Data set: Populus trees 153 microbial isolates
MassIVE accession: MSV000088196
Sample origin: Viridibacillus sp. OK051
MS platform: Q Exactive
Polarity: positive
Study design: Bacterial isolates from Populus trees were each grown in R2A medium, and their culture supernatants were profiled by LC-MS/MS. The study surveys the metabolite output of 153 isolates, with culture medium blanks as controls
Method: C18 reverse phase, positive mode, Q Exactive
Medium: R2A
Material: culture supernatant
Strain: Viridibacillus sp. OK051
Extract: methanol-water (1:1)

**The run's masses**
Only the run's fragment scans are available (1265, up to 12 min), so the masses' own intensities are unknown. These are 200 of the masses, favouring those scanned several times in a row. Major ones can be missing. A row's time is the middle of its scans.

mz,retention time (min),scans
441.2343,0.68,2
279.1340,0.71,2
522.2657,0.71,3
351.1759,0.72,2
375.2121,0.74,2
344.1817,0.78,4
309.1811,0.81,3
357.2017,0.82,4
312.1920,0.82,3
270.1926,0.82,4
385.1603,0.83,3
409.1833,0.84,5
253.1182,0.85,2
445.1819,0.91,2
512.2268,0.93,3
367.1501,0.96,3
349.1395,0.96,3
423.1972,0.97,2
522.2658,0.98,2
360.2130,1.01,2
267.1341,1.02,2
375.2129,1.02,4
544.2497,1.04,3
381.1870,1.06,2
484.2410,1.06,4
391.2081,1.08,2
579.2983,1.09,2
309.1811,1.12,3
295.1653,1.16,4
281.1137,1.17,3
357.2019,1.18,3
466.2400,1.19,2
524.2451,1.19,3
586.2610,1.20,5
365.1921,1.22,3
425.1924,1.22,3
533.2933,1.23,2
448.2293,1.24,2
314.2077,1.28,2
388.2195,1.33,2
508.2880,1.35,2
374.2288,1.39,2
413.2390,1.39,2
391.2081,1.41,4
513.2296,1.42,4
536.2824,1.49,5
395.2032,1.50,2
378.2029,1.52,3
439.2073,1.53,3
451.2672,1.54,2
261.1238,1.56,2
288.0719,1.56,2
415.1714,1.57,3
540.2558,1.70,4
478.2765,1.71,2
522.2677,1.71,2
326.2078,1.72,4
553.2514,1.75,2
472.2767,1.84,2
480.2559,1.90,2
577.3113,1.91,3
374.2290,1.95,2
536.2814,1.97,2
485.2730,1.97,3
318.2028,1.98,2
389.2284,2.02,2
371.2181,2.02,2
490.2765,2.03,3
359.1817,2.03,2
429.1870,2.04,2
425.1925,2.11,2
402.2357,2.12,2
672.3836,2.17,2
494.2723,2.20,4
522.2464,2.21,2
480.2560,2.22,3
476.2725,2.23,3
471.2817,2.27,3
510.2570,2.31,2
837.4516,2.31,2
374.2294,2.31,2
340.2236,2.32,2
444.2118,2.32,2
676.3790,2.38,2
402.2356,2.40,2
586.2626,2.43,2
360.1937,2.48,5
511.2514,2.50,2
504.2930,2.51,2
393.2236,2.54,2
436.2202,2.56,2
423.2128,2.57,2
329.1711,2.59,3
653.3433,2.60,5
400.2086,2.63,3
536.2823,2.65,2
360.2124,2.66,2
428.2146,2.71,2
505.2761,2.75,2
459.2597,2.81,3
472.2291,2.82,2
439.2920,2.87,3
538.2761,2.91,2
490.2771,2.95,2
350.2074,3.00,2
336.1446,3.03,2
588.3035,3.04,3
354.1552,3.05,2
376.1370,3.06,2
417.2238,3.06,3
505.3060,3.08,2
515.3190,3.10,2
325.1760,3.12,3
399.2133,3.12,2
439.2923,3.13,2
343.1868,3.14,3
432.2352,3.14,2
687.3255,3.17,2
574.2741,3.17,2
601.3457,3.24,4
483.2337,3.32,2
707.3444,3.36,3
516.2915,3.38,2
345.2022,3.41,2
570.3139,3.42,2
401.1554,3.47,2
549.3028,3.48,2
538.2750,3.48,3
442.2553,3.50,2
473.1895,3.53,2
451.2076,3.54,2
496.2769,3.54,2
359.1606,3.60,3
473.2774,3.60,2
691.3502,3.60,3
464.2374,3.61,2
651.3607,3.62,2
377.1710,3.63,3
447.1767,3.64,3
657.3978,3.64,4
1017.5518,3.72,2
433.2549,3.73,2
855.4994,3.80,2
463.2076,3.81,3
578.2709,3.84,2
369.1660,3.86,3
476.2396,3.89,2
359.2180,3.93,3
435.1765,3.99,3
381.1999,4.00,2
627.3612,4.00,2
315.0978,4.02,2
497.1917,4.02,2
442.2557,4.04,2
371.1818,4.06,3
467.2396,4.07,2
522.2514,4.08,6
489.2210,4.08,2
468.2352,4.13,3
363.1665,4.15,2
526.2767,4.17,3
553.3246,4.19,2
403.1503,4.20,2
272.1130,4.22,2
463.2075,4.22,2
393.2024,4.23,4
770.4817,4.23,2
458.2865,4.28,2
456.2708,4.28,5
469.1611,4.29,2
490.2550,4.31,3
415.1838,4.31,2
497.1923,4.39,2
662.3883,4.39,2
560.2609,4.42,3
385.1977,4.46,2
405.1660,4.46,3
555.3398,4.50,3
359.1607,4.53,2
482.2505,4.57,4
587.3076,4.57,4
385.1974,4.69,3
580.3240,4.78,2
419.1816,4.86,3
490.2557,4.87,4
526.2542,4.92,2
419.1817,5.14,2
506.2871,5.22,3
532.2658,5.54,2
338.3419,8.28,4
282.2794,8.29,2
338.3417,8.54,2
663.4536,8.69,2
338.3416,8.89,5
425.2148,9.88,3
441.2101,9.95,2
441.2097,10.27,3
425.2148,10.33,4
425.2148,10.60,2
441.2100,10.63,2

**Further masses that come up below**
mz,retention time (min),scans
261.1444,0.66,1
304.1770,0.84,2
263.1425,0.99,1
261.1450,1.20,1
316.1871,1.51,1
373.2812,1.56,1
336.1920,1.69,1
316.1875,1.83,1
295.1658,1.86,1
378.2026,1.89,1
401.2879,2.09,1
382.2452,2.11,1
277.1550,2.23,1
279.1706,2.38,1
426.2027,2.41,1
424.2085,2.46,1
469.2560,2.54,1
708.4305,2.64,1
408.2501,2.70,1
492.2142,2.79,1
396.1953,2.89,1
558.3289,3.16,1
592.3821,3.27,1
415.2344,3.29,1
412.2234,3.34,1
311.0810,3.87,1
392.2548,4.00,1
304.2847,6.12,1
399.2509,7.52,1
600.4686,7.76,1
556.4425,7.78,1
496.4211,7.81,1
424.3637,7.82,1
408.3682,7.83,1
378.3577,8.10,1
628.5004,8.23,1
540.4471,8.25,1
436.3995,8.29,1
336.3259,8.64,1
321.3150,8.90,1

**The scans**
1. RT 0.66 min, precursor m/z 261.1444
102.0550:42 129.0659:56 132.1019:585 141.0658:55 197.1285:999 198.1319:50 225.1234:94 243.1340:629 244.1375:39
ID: [M+H]+ of C11H20N2O5; a weak lead is Glu-Leu, CC(C)CC(NC(=O)C(N)CCC(=O)O)C(=O)O or something close to it. Confidence 0.50. Likely class: Carboxylic acids and derivatives.
Annotated peaks: m/z 102.0550 C4H8NO2+; m/z 129.0659 C5H9N2O2+; m/z 132.1019 C6H14NO2+; m/z 141.0658 C6H9N2O2+; m/z 197.1285 C10H17N2O2+ loss of CH2O2 + H2O; m/z 225.1234 C11H17N2O3+ loss of 2 H2O; m/z 243.1340 C11H19N2O4+ loss of H2O
Chance of each structure for C11H20N2O5 [M+H]+: Glu-Leu, CC(C)CC(NC(=O)C(N)CCC(=O)O)C(=O)O: 34%; glutamylisoleucine, CCC(C)C(NC(=O)C(N)CCC(=O)O)C(=O)O: 5%; not listed: 61%

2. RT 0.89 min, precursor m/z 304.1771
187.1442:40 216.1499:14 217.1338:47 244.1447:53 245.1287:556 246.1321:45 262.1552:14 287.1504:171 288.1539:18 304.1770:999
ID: [M+H]+ of C15H21N5O2; a weak lead is N=C(N)NCCCC1NC(=O)C(Cc2ccccc2)NC1=O or something close to it. Confidence 0.65. Likely class: Carboxylic acids and derivatives.
Annotated peaks: m/z 187.1442 C9H19N2O2+; m/z 217.1338 C13H17N2O+ loss of C2H5N3O; m/z 244.1447 C14H18N3O+ loss of CH4N2O; m/z 245.1287 C14H17N2O2+ loss of CH5N3; m/z 287.1504 C15H19N4O2+ loss of NH3; m/z 304.1770 precursor

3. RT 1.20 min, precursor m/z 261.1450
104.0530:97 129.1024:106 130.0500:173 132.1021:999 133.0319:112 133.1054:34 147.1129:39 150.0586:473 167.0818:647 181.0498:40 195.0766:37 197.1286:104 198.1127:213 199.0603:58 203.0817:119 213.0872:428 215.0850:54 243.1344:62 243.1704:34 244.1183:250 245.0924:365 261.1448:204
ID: [M+H]+ of C11H20N2O5; probably gamma-Glutamylleucine, CC(C)CC(NC(=O)CCC(N)C(=O)O)C(=O)O or a near isomer. Confidence 0.72. Likely class: Carboxylic acids and derivatives.
Annotated peaks: m/z 130.0500 C5H8NO3+; m/z 132.1021 C6H14NO2+; m/z 167.0818 C8H11N2O2+; m/z 197.1286 C10H17N2O2+ loss of CH2O2 + H2O; m/z 198.1127 C10H16NO3+ loss of CH5NO2; m/z 213.0872 C9H13N2O4+; m/z 243.1344 C11H19N2O4+ loss of H2O; m/z 244.1183 C11H18NO5+ loss of NH3; m/z 261.1448 precursor
Chance of each structure for C11H20N2O5 [M+H]+: gamma-Glutamylleucine, CC(C)CC(NC(=O)CCC(N)C(=O)O)C(=O)O: 14%; gamma-Glu-Ile, CCC(C)C(NC(=O)CCC(N)C(=O)O)C(=O)O: 9%; not listed: 77%

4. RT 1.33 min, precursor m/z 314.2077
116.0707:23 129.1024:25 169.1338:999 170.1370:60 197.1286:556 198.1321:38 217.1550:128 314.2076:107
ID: [M+H]+ of C15H27N3O4; probably Pro-Val-Val, CC(C)C(NC(=O)C(NC(=O)C1CCCN1)C(C)C)C(=O)O or a near isomer. Confidence 0.79.
Annotated peaks: m/z 169.1338 C9H17N2O+; m/z 197.1286 C10H17N2O2+; m/z 217.1550 C10H21N2O3+ loss of C5H7NO; m/z 314.2076 precursor

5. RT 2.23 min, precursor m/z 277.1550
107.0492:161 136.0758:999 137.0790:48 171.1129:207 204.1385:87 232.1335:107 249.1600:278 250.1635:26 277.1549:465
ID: [M+H]+ of C15H20N2O3. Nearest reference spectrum Cyclo(Tyr-Leu), CC(C)CC1NC(=O)C(Cc2ccc(O)cc2)NC1=O; the fit is partial, so an isomer is as likely. (Organic acids and derivatives / Carboxylic acids and derivatives).
Annotated peaks: m/z 107.0492 C7H7O+; m/z 171.1129 C8H15N2O2+; m/z 232.1335 C14H18NO2+ loss of CH3NO; m/z 249.1600 C14H21N2O2+ loss of CO; m/z 277.1549 precursor

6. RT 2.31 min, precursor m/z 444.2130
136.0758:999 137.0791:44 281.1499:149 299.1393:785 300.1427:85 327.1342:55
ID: [M+H]+ of C23H29N3O6; a weak lead is Tyr-Tyr-Val, CC(C)C(NC(=O)C(Cc1ccc(O)cc1)NC(=O)C(N)Cc1ccc(O)cc1)C(=O)O or something close to it. Confidence 0.57.
Annotated peaks: m/z 281.1499 C14H21N2O4+; m/z 299.1393 C17H19N2O3+; m/z 327.1342 C18H19N2O4+

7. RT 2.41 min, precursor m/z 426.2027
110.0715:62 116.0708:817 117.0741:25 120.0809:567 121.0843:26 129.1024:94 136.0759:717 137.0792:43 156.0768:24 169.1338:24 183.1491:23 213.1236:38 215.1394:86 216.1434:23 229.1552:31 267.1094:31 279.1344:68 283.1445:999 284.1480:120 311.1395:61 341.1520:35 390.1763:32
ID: [M+H]+ of C23H27N3O5; probably Phe-Tyr-Pro, NC(Cc1ccccc1)C(=O)NC(Cc1ccc(O)cc1)C(=O)N1CCCC1C(=O)O or a near isomer. Confidence 0.73. Likely class: Carboxylic acids and derivatives.
Annotated peaks: m/z 110.0715 C5H8N3+; m/z 116.0708 C5H10NO2+; m/z 215.1394 C10H19N2O3+; m/z 279.1344 C14H19N2O4+; m/z 283.1445 C17H19N2O2+; m/z 311.1395 C18H19N2O3+

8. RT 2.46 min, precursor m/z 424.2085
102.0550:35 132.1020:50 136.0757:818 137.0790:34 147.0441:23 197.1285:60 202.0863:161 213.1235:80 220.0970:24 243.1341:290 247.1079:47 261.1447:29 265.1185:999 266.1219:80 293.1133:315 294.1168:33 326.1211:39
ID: [M+H]+ of C20H29N3O7; a weak lead is Tyr-Leu-Glu, CC(C)CC(NC(=O)C(N)Cc1ccc(O)cc1)C(=O)NC(CCC(=O)O)C(=O)O or something close to it. Confidence 0.51.
Annotated peaks: m/z 132.1020 C6H14NO2+; m/z 197.1285 C10H17N2O2+; m/z 202.0863 C12H12NO2+; m/z 213.1235 C10H17N2O3+; m/z 243.1341 C11H19N2O4+; m/z 247.1079 C13H15N2O3+; m/z 265.1185 C13H17N2O4+; m/z 293.1133 C14H17N2O5+

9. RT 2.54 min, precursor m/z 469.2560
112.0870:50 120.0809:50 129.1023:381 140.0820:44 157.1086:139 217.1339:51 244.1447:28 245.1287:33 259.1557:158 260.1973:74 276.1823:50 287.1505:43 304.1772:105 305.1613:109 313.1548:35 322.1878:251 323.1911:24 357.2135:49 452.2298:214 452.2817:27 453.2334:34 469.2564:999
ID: [M+H]+ of C24H32N6O4; a weak lead is Arg-Phe-Phe, NC(N)=NCCCC(N)C(=O)NC(Cc1ccccc1)C(=O)NC(Cc1ccccc1)C(=O)O or something close to it. Confidence 0.52. Likely class: Polypeptides.
Annotated peaks: m/z 112.0870 C5H10N3+; m/z 140.0820 C6H10N3O+; m/z 157.1086 C6H13N4O+; m/z 217.1339 C13H17N2O+; m/z 244.1447 C14H18N3O+; m/z 245.1287 C14H17N2O2+; m/z 259.1557 C14H19N4O+; m/z 260.1973 C12H26N3O3+; m/z 276.1823 C14H22N5O+; m/z 287.1505 C15H19N4O2+; m/z 304.1772 C15H22N5O2+; m/z 305.1613 C15H21N4O3+; m/z 313.1548 C18H21N2O3+; m/z 322.1878 C15H24N5O3+; m/z 452.2298 C24H30N5O4+ loss of NH3; m/z 469.2564 precursor
Chance of each structure for C24H32N6O4 [M+H]+: Arg-Phe-Phe, NC(N)=NCCCC(N)C(=O)NC(Cc1ccccc1)C(=O)NC(Cc1ccccc1)C(=O)O: 39%; Phe-Arg-Phe, NC(N)=NCCCC(NC(=O)C(N)Cc1ccccc1)C(=O)NC(Cc1ccccc1)C(=O)O: 5%; not listed: 56%

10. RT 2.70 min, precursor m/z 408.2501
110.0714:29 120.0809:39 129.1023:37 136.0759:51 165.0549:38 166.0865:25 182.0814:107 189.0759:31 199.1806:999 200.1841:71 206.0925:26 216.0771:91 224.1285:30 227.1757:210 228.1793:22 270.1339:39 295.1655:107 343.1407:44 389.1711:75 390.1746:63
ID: [M+H]+ of C21H33N3O5; a weak lead is Ile-Leu-Tyr, CCC(C)C(N)C(=O)NC(CC(C)C)C(=O)NC(Cc1ccc(O)cc1)C(=O)O or something close to it. Confidence 0.52. Likely class: Polypeptides.
Annotated peaks: m/z 182.0814 C9H12NO3+; m/z 199.1806 C11H23N2O+; m/z 216.0771 C11H10N3O2+; m/z 227.1757 C12H23N2O2+; m/z 295.1655 C15H23N2O4+

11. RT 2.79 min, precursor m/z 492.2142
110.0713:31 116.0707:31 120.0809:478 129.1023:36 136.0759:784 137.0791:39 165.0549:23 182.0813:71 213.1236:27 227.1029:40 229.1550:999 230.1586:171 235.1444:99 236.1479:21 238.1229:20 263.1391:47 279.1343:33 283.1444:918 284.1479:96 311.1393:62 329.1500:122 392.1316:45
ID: [M+H]+ of C27H29N3O6; a weak lead is Tyr-Phe-Tyr, NC(Cc1ccc(O)cc1)C(=O)NC(Cc1ccccc1)C(=O)NC(Cc1ccc(O)cc1)C(=O)O or something close to it. Confidence 0.52.
Annotated peaks: m/z 182.0813 C9H12NO3+; m/z 227.1029 C10H15N2O4+; m/z 229.1550 C11H21N2O3+; m/z 235.1444 C13H19N2O2+; m/z 263.1391 C14H19N2O3+; m/z 283.1444 C17H19N2O2+; m/z 311.1393 C18H19N2O3+; m/z 329.1500 C18H21N2O4+
Chance of each structure for C27H29N3O6 [M+H]+: Tyr-Phe-Tyr, NC(Cc1ccc(O)cc1)C(=O)NC(Cc1ccccc1)C(=O)NC(Cc1ccc(O)cc1)C(=O)O: 27%; Phe-Tyr-Tyr, NC(Cc1ccccc1)C(=O)NC(Cc1ccc(O)cc1)C(=O)NC(Cc1ccc(O)cc1)C(=O)O: 9%; not listed: 64%

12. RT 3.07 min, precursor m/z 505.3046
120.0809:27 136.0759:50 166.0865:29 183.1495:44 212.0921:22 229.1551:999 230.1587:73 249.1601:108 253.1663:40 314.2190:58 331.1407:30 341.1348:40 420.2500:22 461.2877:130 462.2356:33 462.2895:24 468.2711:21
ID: [M+H]+ of C26H40N4O6; a weak lead is Neuromedin N (1-4), CCC(C)C(N)C(=O)N1CCCC1C(=O)NC(Cc1ccc(O)cc1)C(=O)NC(C(=O)O)C(C)CC or something close to it. A better scan would help confirm this. Confidence 0.51.
Annotated peaks: m/z 183.1495 C10H19N2O+; m/z 229.1551 C11H21N2O3+; m/z 249.1601 C14H21N2O2+; m/z 253.1663 C12H21N4O2+; m/z 461.2877 C25H39N3O5+•

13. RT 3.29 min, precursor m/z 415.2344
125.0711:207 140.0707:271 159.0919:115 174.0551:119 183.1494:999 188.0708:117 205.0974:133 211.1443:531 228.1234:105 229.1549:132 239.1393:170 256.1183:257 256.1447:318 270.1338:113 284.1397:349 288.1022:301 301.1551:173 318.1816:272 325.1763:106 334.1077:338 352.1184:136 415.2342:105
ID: [M+H]+ of C22H30N4O4; a weak lead is CC(C)CC(NC(=O)C1CCCN1)C(=O)NC(Cc1c[nH]c2ccccc12)C(=O)O or something close to it. Confidence 0.50.
Annotated peaks: m/z 125.0711 C6H9N2O+; m/z 140.0707 C7H10NO2+; m/z 159.0919 C10H11N2+; m/z 174.0551 C10H8NO2+; m/z 183.1494 C10H19N2O+; m/z 188.0708 C11H10NO2+; m/z 205.0974 C11H13N2O2+; m/z 211.1443 C11H19N2O2+; m/z 228.1234 C11H18NO4+; m/z 229.1549 C11H21N2O3+; m/z 239.1393 C12H19N2O3+; m/z 256.1447 C15H18N3O+; m/z 284.1397 C16H18N3O2+; m/z 301.1551 C17H21N2O3+; m/z 318.1816 C17H24N3O3+ loss of C5H7NO; m/z 415.2342 precursor

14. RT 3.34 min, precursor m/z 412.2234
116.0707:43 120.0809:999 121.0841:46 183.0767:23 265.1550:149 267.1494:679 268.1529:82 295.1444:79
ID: [M+H]+ of C23H29N3O4; probably Phe-Phe-Val, CC(C)C(NC(=O)C(Cc1ccccc1)NC(=O)C(N)Cc1ccccc1)C(=O)O or a near isomer. Confidence 0.72. Likely class: Carboxylic acids and derivatives.
Annotated peaks: m/z 116.0707 C5H10NO2+; m/z 265.1550 C14H21N2O3+; m/z 267.1494 C17H19N2O+; m/z 295.1444 C18H19N2O2+

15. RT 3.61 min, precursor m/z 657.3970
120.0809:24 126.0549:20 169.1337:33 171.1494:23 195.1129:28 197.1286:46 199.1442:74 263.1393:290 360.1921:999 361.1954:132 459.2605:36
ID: [M+H]+ of C34H52N6O7; probably CC(C)C(N)C(=O)NC(C(=O)NC(C(=O)N1CCCC1C(=O)N1CCCC1C(=O)NC(Cc1ccccc1)C(=O)O)C(C)C)C(C)C or a near isomer. Confidence 0.72. Likely class: Polypeptides.
Annotated peaks: m/z 197.1286 C10H17N2O2+; m/z 199.1442 C10H19N2O2+; m/z 263.1393 C14H19N2O3+; m/z 360.1921 C19H26N3O4+

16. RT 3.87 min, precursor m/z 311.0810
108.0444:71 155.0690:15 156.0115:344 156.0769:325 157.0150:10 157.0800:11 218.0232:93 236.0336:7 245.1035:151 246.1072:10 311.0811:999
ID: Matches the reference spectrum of Sulfadimethoxine. Formula C12H14N4O4S, ion [M+H]+, structure COc1cc(NS(=O)(=O)c2ccc(N)cc2)nc(OC)n1. Class: Benzene and substituted derivatives.
Annotated peaks: m/z 108.0444 C6H6NO+; m/z 156.0115 C6H6NO2S+ from *S(=O)(=O)c1ccc(N)cc1; m/z 156.0769 C6H10N3O2+ from *Nc1cc(OC)nc(OC)n1; m/z 218.0232 C6H8N3O4S+ from *S(=O)(=O)Nc1cc(OC)nc(OC)n1; m/z 245.1035 C12H13N4O2+ loss of H2O2S; m/z 311.0811 precursor

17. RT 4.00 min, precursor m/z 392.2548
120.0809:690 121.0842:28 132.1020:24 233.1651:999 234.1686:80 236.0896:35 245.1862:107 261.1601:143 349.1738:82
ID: [M+H]+ of C21H33N3O4; a weak lead is Phe-Leu-Leu, CC(C)CC(NC(=O)C(CC(C)C)NC(=O)C(N)Cc1ccccc1)C(=O)O or something close to it. Confidence 0.53. Likely class: Polypeptides.
Annotated peaks: m/z 233.1651 C14H21N2O+; m/z 245.1862 C12H25N2O3+; m/z 261.1601 C15H21N2O2+
Chance of each structure for C21H33N3O4 [M+H]+: Phe-Leu-Leu, CC(C)CC(NC(=O)C(CC(C)C)NC(=O)C(N)Cc1ccccc1)C(=O)O: 34%; Phe-Leu-Ile, CCC(C)C(NC(=O)C(CC(C)C)NC(=O)C(N)Cc1ccccc1)C(=O)O: 14%; Phe-Ile-Leu, CCC(C)C(NC(=O)C(N)Cc1ccccc1)C(=O)NC(CC(C)C)C(=O)O: 8%; Phe-Ile-Ile, CCC(C)C(NC(=O)C(NC(=O)C(N)Cc1ccccc1)C(C)CC)C(=O)O: 5%; not listed: 39%

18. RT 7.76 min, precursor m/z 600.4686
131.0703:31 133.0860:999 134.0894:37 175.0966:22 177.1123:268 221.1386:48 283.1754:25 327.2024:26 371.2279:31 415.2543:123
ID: [M+NH4]+ of C30H62O10; probably Polidocanol, CCCCCCCCCCCCOCCOCCOCCOCCOCCOCCOCCOCCOCCO or a near isomer. Confidence 0.76. Likely class: Organooxygen compounds.
Annotated peaks: m/z 133.0860 C6H13O3+; m/z 177.1123 C8H17O4+; m/z 221.1386 C10H21O5+; m/z 415.2543 C18H39O10+

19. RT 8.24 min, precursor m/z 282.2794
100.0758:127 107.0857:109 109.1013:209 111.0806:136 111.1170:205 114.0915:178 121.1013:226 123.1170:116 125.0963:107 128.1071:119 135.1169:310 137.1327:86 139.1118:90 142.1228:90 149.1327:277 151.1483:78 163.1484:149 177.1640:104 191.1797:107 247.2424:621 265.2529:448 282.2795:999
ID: Tentatively the lipid FA 18:1 amide (C18H35NO, [M+H]+). Confidence 0.52.
Annotated peaks: m/z 100.0758 C5H10NO+; m/z 107.0857 C8H11+; m/z 109.1013 C8H13+; m/z 111.0806 C7H11O+; m/z 111.1170 C8H15+; m/z 114.0915 C6H12NO+; m/z 121.1013 C9H13+; m/z 123.1170 C9H15+; m/z 125.0963 C8H13O+; m/z 128.1071 C7H14NO+; m/z 135.1169 C10H15+; m/z 137.1327 C10H17+; m/z 139.1118 C9H15O+; m/z 142.1228 C8H16NO+; m/z 149.1327 C11H17+; m/z 151.1483 C11H19+; m/z 247.2424 C18H31+ loss of H2O + NH3; m/z 265.2529 C18H33O+ loss of NH3; m/z 282.2795 precursor

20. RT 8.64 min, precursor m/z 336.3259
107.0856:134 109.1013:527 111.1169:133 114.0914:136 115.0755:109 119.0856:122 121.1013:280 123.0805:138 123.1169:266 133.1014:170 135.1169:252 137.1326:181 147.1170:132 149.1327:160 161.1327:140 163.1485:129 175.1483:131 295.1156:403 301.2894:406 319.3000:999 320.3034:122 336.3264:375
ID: Tentatively the lipid FA 22:2 amide (C22H41NO, [M+H]+). Confidence 0.78.
Annotated peaks: m/z 107.0856 C8H11+; m/z 109.1013 C8H13+; m/z 111.1169 C8H15+; m/z 114.0914 C6H12NO+; m/z 119.0856 C9H11+; m/z 121.1013 C9H13+; m/z 123.0805 C8H11O+; m/z 123.1169 C9H15+; m/z 133.1014 C10H13+; m/z 135.1169 C10H15+; m/z 137.1326 C10H17+; m/z 147.1170 C11H15+; m/z 149.1327 C11H17+; m/z 161.1327 C12H17+; m/z 163.1485 C12H19+; m/z 175.1483 C13H19+; m/z 301.2894 C22H37+ loss of H2O + NH3; m/z 319.3000 C22H39O+ loss of NH3; m/z 336.3264 precursor

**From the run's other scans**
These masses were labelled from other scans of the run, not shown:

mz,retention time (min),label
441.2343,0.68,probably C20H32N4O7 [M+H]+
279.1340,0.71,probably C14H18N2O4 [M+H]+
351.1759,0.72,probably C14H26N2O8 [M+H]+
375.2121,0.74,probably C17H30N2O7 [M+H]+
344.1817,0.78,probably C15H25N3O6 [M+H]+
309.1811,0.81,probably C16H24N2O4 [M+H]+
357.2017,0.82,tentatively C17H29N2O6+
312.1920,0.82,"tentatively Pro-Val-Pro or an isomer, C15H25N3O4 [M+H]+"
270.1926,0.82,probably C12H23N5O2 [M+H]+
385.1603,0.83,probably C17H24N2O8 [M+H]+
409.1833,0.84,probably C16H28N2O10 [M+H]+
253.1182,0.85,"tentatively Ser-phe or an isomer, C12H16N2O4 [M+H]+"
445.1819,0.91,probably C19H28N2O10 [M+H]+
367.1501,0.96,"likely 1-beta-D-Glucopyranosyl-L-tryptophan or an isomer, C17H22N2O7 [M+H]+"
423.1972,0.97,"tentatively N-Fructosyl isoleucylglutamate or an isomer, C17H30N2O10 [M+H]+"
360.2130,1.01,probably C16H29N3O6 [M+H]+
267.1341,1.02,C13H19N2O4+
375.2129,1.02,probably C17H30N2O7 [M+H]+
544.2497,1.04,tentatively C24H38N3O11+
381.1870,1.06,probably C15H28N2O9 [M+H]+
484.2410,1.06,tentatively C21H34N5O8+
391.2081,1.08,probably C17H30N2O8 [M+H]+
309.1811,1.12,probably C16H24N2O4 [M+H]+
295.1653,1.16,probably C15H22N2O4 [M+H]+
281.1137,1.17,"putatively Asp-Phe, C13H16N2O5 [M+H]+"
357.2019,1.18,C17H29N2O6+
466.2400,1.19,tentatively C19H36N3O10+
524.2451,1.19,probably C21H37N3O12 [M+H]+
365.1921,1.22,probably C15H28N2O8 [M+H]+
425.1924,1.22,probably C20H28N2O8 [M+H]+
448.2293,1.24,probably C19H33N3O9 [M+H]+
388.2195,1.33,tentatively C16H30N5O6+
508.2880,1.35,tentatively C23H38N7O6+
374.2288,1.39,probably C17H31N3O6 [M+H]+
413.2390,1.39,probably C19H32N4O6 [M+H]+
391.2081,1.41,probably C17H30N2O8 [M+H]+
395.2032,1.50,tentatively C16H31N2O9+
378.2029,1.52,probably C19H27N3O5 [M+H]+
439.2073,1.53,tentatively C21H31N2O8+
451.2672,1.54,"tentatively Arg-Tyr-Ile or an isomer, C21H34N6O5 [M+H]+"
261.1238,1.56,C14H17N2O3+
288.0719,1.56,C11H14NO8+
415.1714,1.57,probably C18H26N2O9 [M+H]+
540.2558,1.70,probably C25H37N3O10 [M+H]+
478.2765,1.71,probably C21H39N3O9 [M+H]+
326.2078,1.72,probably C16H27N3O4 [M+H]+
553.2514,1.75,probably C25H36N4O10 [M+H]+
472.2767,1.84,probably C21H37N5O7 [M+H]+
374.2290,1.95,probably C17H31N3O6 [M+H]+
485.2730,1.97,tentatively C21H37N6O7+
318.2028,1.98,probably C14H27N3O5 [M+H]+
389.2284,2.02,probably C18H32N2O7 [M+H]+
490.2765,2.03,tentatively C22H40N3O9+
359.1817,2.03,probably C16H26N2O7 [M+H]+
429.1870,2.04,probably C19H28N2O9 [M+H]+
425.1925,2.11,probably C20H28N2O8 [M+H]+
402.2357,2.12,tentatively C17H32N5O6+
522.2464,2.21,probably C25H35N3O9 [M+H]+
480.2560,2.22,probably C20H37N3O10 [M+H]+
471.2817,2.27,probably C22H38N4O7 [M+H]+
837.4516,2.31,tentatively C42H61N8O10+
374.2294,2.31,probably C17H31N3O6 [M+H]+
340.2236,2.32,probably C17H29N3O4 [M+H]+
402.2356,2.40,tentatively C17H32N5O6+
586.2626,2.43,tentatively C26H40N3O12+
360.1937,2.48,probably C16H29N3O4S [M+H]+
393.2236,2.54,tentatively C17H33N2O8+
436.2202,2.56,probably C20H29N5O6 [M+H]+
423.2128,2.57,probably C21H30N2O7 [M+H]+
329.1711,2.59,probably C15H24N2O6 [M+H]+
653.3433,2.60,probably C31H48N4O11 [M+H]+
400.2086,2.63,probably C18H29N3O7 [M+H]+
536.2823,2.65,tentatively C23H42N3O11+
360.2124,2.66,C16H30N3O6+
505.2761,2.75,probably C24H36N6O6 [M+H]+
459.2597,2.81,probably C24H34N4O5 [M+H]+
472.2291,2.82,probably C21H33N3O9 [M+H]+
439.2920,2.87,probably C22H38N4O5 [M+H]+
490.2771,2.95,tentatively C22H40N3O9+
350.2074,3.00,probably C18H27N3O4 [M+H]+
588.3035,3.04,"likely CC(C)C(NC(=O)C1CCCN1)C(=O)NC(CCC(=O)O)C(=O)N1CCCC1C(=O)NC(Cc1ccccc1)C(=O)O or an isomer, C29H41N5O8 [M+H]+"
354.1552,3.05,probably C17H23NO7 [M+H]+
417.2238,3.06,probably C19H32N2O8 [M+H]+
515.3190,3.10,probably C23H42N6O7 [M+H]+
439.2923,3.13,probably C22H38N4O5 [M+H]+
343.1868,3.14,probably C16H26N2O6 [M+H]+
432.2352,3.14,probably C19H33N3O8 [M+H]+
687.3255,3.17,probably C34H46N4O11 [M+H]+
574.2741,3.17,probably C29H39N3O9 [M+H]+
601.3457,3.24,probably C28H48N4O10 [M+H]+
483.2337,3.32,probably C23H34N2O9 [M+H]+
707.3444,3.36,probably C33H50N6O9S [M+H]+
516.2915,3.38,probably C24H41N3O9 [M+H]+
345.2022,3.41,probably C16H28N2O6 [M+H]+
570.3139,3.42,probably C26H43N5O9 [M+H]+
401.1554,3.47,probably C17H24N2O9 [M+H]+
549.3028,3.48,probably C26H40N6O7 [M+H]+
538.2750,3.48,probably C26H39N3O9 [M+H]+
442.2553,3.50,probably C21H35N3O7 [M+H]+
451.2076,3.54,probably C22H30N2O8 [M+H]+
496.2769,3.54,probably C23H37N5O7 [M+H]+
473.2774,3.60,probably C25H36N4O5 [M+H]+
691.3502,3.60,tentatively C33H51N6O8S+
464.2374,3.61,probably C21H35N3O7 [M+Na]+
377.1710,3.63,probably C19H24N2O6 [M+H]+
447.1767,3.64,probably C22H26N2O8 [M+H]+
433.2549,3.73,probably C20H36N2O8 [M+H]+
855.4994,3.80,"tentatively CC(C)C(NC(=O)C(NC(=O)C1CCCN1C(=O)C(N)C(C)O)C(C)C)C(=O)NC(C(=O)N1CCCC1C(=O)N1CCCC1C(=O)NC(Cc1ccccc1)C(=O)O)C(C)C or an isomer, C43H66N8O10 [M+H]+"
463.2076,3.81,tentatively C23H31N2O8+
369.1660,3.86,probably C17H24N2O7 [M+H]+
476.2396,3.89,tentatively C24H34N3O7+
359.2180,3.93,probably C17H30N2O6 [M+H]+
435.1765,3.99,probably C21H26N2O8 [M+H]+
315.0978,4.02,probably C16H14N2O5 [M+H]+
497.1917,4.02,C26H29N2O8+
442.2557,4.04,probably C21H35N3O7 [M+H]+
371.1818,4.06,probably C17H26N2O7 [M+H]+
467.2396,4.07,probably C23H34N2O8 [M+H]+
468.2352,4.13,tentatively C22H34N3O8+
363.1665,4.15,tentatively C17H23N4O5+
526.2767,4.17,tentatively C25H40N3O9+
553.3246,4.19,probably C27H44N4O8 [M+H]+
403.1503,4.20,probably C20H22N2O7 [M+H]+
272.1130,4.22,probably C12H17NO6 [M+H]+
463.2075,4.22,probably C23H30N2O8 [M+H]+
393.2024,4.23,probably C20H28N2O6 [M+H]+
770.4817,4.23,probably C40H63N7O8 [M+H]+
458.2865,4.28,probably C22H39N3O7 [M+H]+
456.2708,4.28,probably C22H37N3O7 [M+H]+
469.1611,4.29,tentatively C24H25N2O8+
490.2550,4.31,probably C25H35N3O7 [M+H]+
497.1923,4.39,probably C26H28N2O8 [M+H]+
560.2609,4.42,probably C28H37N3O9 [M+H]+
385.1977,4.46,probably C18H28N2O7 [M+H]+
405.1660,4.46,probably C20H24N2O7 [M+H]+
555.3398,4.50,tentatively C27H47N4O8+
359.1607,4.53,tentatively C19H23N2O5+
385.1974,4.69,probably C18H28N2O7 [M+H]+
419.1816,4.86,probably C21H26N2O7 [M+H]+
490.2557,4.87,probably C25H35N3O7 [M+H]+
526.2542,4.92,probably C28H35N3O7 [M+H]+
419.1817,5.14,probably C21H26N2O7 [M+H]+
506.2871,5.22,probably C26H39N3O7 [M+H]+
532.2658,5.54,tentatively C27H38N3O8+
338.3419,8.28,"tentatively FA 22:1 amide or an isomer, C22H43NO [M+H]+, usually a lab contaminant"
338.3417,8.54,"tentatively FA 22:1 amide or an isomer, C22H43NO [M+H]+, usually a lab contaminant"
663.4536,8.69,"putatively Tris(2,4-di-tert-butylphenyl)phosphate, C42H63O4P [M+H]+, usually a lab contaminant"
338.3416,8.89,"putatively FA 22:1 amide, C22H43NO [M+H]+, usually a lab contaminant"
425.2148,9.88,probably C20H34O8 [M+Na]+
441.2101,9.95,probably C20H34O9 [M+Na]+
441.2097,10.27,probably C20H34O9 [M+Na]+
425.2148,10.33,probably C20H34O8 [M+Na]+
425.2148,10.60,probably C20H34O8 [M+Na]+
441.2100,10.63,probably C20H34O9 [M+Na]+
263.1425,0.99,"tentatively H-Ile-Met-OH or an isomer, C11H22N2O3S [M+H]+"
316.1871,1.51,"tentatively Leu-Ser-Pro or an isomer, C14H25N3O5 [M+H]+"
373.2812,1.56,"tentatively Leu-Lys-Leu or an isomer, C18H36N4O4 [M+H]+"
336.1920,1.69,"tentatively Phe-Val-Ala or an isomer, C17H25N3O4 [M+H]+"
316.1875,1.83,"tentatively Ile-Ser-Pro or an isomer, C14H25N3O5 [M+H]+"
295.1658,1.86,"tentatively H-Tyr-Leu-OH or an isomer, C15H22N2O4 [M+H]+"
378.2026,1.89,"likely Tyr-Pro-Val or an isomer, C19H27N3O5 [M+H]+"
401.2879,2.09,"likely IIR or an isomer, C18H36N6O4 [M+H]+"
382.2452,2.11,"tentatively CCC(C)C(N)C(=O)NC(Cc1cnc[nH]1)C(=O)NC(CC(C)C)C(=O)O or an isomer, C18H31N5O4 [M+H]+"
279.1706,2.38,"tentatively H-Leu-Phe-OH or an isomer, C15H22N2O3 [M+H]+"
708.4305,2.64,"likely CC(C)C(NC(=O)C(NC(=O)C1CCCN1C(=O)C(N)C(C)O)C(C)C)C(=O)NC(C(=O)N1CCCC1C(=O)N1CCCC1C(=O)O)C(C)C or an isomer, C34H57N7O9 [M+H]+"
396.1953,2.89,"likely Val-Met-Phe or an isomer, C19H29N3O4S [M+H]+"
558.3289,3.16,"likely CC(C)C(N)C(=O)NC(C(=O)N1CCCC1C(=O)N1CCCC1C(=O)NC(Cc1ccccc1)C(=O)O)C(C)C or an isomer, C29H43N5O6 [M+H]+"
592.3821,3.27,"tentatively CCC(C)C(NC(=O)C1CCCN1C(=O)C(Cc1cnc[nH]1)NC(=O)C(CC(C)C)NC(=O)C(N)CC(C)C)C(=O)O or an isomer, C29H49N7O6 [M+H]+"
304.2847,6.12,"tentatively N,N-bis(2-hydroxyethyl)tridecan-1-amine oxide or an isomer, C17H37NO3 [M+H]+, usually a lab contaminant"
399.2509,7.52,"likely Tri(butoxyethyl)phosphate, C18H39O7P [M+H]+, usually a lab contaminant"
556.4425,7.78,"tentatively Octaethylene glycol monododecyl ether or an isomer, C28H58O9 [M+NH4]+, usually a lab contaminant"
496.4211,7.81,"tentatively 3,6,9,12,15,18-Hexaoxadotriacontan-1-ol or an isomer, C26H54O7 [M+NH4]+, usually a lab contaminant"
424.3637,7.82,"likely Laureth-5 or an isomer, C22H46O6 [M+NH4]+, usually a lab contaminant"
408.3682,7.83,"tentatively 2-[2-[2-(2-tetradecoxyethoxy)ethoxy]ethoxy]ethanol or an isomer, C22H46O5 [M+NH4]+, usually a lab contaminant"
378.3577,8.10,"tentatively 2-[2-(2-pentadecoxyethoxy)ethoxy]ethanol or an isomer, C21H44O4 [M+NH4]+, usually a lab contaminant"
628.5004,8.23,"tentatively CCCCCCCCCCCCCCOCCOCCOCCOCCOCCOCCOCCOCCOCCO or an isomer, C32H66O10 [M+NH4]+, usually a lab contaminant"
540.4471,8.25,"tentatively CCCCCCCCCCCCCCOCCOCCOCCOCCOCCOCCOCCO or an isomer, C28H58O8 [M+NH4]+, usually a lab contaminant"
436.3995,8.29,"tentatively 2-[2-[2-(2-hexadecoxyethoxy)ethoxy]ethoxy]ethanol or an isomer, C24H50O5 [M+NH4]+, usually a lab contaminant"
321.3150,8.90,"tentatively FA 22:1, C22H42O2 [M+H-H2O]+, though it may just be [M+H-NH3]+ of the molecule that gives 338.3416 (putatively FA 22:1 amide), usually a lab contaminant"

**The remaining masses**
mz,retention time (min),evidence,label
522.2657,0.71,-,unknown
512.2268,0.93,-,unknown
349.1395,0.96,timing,probably [M+H-H2O]+ of the molecule that gives 367.1501 (likely 1-beta-D-Glucopyranosyl-L-tryptophan or an isomer)
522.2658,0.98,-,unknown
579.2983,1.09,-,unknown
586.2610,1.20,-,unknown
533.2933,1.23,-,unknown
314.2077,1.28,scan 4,"likely Pro-Val-Val or an isomer, C15H27N3O4 [M+H]+"
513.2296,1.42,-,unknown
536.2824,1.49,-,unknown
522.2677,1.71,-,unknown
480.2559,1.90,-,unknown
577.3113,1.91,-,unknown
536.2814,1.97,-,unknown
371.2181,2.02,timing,probably [M+H-H2O]+ of the molecule that gives 389.2284 (C18H32N2O7)
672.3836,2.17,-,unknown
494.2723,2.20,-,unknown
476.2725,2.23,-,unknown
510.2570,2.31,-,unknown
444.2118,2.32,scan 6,"tentatively Tyr-Tyr-Val or an isomer, C23H29N3O6 [M+H]+"
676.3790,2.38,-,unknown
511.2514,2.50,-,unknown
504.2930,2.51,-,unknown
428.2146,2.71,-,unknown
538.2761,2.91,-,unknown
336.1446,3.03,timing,probably [M+H-H2O]+ of the molecule that gives 354.1552 (C17H23NO7)
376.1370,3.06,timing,probably [M+Na]+ of the molecule that gives 354.1552 (C17H23NO7)
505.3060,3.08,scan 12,"tentatively Neuromedin N (1-4) or an isomer, C26H40N4O6 [M+H]+"
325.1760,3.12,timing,probably [M+H-H2O]+ of the molecule that gives 343.1868 (C16H26N2O6)
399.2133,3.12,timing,probably [M+H-H2O]+ of the molecule that gives 417.2238 (C19H32N2O8)
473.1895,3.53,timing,probably [M+Na]+ of the molecule that gives 451.2076 (C22H30N2O8)
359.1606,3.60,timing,probably [M+H-H2O]+ of the molecule that gives 377.1710 (C19H24N2O6)
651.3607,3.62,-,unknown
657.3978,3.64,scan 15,"likely CC(C)C(N)C(=O)NC(C(=O)NC(C(=O)N1CCCC1C(=O)N1CCCC1C(=O)NC(Cc1ccccc1)C(=O)O)C(C)C)C(C)C or an isomer, C34H52N6O7 [M+H]+"
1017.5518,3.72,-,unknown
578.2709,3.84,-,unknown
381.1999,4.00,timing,probably [M+Na]+ of the molecule that gives 359.2180 (C17H30N2O6)
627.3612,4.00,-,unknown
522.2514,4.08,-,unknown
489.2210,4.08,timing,probably [M+Na]+ of the molecule that gives 467.2396 (C23H34N2O8)
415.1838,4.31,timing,probably [M+Na]+ of the molecule that gives 393.2024 (C20H28N2O6)
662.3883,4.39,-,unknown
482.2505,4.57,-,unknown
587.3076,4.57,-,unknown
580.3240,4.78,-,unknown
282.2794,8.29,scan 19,"tentatively FA 18:1 amide, C18H35NO [M+H]+, usually a lab contaminant"
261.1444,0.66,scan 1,"tentatively Glu-Leu or an isomer, C11H20N2O5 [M+H]+"
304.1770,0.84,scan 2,"tentatively N=C(N)NCCCC1NC(=O)C(Cc2ccccc2)NC1=O or an isomer, C15H21N5O2 [M+H]+"
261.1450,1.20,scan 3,"likely gamma-Glutamylleucine or an isomer, C11H20N2O5 [M+H]+"
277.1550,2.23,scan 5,"tentatively Cyclo(Tyr-Leu) or an isomer, C15H20N2O3 [M+H]+"
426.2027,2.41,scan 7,"likely Phe-Tyr-Pro or an isomer, C23H27N3O5 [M+H]+"
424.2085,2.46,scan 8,"tentatively Tyr-Leu-Glu or an isomer, C20H29N3O7 [M+H]+"
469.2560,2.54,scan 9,"tentatively Arg-Phe-Phe or an isomer, C24H32N6O4 [M+H]+"
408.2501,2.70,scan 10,"tentatively Ile-Leu-Tyr or an isomer, C21H33N3O5 [M+H]+"
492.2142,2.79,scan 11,"tentatively Tyr-Phe-Tyr or an isomer, C27H29N3O6 [M+H]+"
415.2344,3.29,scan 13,"tentatively CC(C)CC(NC(=O)C1CCCN1)C(=O)NC(Cc1c[nH]c2ccccc12)C(=O)O or an isomer, C22H30N4O4 [M+H]+"
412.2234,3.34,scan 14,"likely Phe-Phe-Val or an isomer, C23H29N3O4 [M+H]+"
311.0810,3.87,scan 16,"putatively Sulfadimethoxine, C12H14N4O4S [M+H]+, often an added standard"
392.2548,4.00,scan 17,"tentatively Phe-Leu-Leu or an isomer, C21H33N3O4 [M+H]+"
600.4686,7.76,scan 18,"likely Polidocanol or an isomer, C30H62O10 [M+NH4]+, usually a lab contaminant"
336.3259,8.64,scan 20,"tentatively FA 22:2 amide, C22H41NO [M+H]+, usually a lab contaminant"

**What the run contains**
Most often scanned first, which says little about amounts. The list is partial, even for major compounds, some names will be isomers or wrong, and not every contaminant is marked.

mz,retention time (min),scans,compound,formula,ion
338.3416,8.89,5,"putatively FA 22:1 amide, usually a lab contaminant",C22H43NO,[M+H]+
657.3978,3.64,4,likely CC(C)C(N)C(=O)NC(C(=O)NC(C(=O)N1CCCC1C(=O)N1CCCC1C(=O)NC(Cc1ccccc1)C(=O)O)C(C)C)C(C)C or an isomer,C34H52N6O7,[M+H]+
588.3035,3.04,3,likely CC(C)C(NC(=O)C1CCCN1)C(=O)NC(CCC(=O)O)C(=O)N1CCCC1C(=O)NC(Cc1ccccc1)C(=O)O or an isomer,C29H41N5O8,[M+H]+
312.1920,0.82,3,tentatively Pro-Val-Pro or an isomer,C15H25N3O4,[M+H]+
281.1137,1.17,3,putatively Asp-Phe,C13H16N2O5,[M+H]+
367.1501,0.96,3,likely 1-beta-D-Glucopyranosyl-L-tryptophan or an isomer,C17H22N2O7,[M+H]+
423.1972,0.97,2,tentatively N-Fructosyl isoleucylglutamate or an isomer,C17H30N2O10,[M+H]+
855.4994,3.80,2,tentatively CC(C)C(NC(=O)C(NC(=O)C1CCCN1C(=O)C(N)C(C)O)C(C)C)C(=O)NC(C(=O)N1CCCC1C(=O)N1CCCC1C(=O)NC(Cc1ccccc1)C(=O)O)C(C)C or an isomer,C43H66N8O10,[M+H]+
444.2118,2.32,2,tentatively Tyr-Tyr-Val or an isomer,C23H29N3O6,[M+H]+
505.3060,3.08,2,tentatively Neuromedin N (1-4) or an isomer,C26H40N4O6,[M+H]+
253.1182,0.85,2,tentatively Ser-phe or an isomer,C12H16N2O4,[M+H]+
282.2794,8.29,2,"tentatively FA 18:1 amide, usually a lab contaminant",C18H35NO,[M+H]+
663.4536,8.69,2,"putatively Tris(2,4-di-tert-butylphenyl)phosphate, usually a lab contaminant",C42H63O4P,[M+H]+
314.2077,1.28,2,likely Pro-Val-Val or an isomer,C15H27N3O4,[M+H]+
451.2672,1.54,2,tentatively Arg-Tyr-Ile or an isomer,C21H34N6O5,[M+H]+
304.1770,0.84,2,tentatively N=C(N)NCCCC1NC(=O)C(Cc2ccccc2)NC1=O or an isomer,C15H21N5O2,[M+H]+
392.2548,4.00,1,tentatively Phe-Leu-Leu or an isomer,C21H33N3O4,[M+H]+
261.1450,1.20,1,likely gamma-Glutamylleucine or an isomer,C11H20N2O5,[M+H]+
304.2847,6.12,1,"tentatively N,N-bis(2-hydroxyethyl)tridecan-1-amine oxide or an isomer, usually a lab contaminant",C17H37NO3,[M+H]+
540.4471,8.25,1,"tentatively CCCCCCCCCCCCCCOCCOCCOCCOCCOCCOCCOCCO or an isomer, usually a lab contaminant",C28H58O8,[M+NH4]+
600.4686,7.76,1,"likely Polidocanol or an isomer, usually a lab contaminant",C30H62O10,[M+NH4]+
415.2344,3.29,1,tentatively CC(C)CC(NC(=O)C1CCCN1)C(=O)NC(Cc1c[nH]c2ccccc12)C(=O)O or an isomer,C22H30N4O4,[M+H]+
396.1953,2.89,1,likely Val-Met-Phe or an isomer,C19H29N3O4S,[M+H]+
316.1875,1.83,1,tentatively Ile-Ser-Pro or an isomer,C14H25N3O5,[M+H]+
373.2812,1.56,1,tentatively Leu-Lys-Leu or an isomer,C18H36N4O4,[M+H]+
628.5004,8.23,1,"tentatively CCCCCCCCCCCCCCOCCOCCOCCOCCOCCOCCOCCOCCOCCO or an isomer, usually a lab contaminant",C32H66O10,[M+NH4]+
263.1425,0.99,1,tentatively H-Ile-Met-OH or an isomer,C11H22N2O3S,[M+H]+
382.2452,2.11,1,tentatively CCC(C)C(N)C(=O)NC(Cc1cnc[nH]1)C(=O)NC(CC(C)C)C(=O)O or an isomer,C18H31N5O4,[M+H]+
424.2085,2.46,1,tentatively Tyr-Leu-Glu or an isomer,C20H29N3O7,[M+H]+
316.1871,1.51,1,tentatively Leu-Ser-Pro or an isomer,C14H25N3O5,[M+H]+
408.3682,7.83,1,"tentatively 2-[2-[2-(2-tetradecoxyethoxy)ethoxy]ethoxy]ethanol or an isomer, usually a lab contaminant",C22H46O5,[M+NH4]+
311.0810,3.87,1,"putatively Sulfadimethoxine, often an added standard",C12H14N4O4S,[M+H]+
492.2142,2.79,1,tentatively Tyr-Phe-Tyr or an isomer,C27H29N3O6,[M+H]+
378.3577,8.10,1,"tentatively 2-[2-(2-pentadecoxyethoxy)ethoxy]ethanol or an isomer, usually a lab contaminant",C21H44O4,[M+NH4]+
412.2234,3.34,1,likely Phe-Phe-Val or an isomer,C23H29N3O4,[M+H]+
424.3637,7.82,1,"likely Laureth-5 or an isomer, usually a lab contaminant",C22H46O6,[M+NH4]+
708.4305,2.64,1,likely CC(C)C(NC(=O)C(NC(=O)C1CCCN1C(=O)C(N)C(C)O)C(C)C)C(=O)NC(C(=O)N1CCCC1C(=O)N1CCCC1C(=O)O)C(C)C or an isomer,C34H57N7O9,[M+H]+
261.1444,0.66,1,tentatively Glu-Leu or an isomer,C11H20N2O5,[M+H]+
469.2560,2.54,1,tentatively Arg-Phe-Phe or an isomer,C24H32N6O4,[M+H]+
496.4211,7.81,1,"tentatively 3,6,9,12,15,18-Hexaoxadotriacontan-1-ol or an isomer, usually a lab contaminant",C26H54O7,[M+NH4]+
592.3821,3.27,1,tentatively CCC(C)C(NC(=O)C1CCCN1C(=O)C(Cc1cnc[nH]1)NC(=O)C(CC(C)C)NC(=O)C(N)CC(C)C)C(=O)O or an isomer,C29H49N7O6,[M+H]+
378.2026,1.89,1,likely Tyr-Pro-Val or an isomer,C19H27N3O5,[M+H]+
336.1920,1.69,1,tentatively Phe-Val-Ala or an isomer,C17H25N3O4,[M+H]+
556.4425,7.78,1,"tentatively Octaethylene glycol monododecyl ether or an isomer, usually a lab contaminant",C28H58O9,[M+NH4]+
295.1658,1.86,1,tentatively H-Tyr-Leu-OH or an isomer,C15H22N2O4,[M+H]+
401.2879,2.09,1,likely IIR or an isomer,C18H36N6O4,[M+H]+
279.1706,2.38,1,tentatively H-Leu-Phe-OH or an isomer,C15H22N2O3,[M+H]+
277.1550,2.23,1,tentatively Cyclo(Tyr-Leu) or an isomer,C15H20N2O3,[M+H]+
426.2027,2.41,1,likely Phe-Tyr-Pro or an isomer,C23H27N3O5,[M+H]+
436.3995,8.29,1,"tentatively 2-[2-[2-(2-hexadecoxyethoxy)ethoxy]ethoxy]ethanol or an isomer, usually a lab contaminant",C24H50O5,[M+NH4]+
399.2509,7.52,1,"likely Tri(butoxyethyl)phosphate, usually a lab contaminant",C18H39O7P,[M+H]+
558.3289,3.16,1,likely CC(C)C(N)C(=O)NC(C(=O)N1CCCC1C(=O)N1CCCC1C(=O)NC(Cc1ccccc1)C(=O)O)C(C)C or an isomer,C29H43N5O6,[M+H]+
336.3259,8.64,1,"tentatively FA 22:2 amide, usually a lab contaminant",C22H41NO,[M+H]+
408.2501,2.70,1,tentatively Ile-Leu-Tyr or an isomer,C21H33N3O5,[M+H]+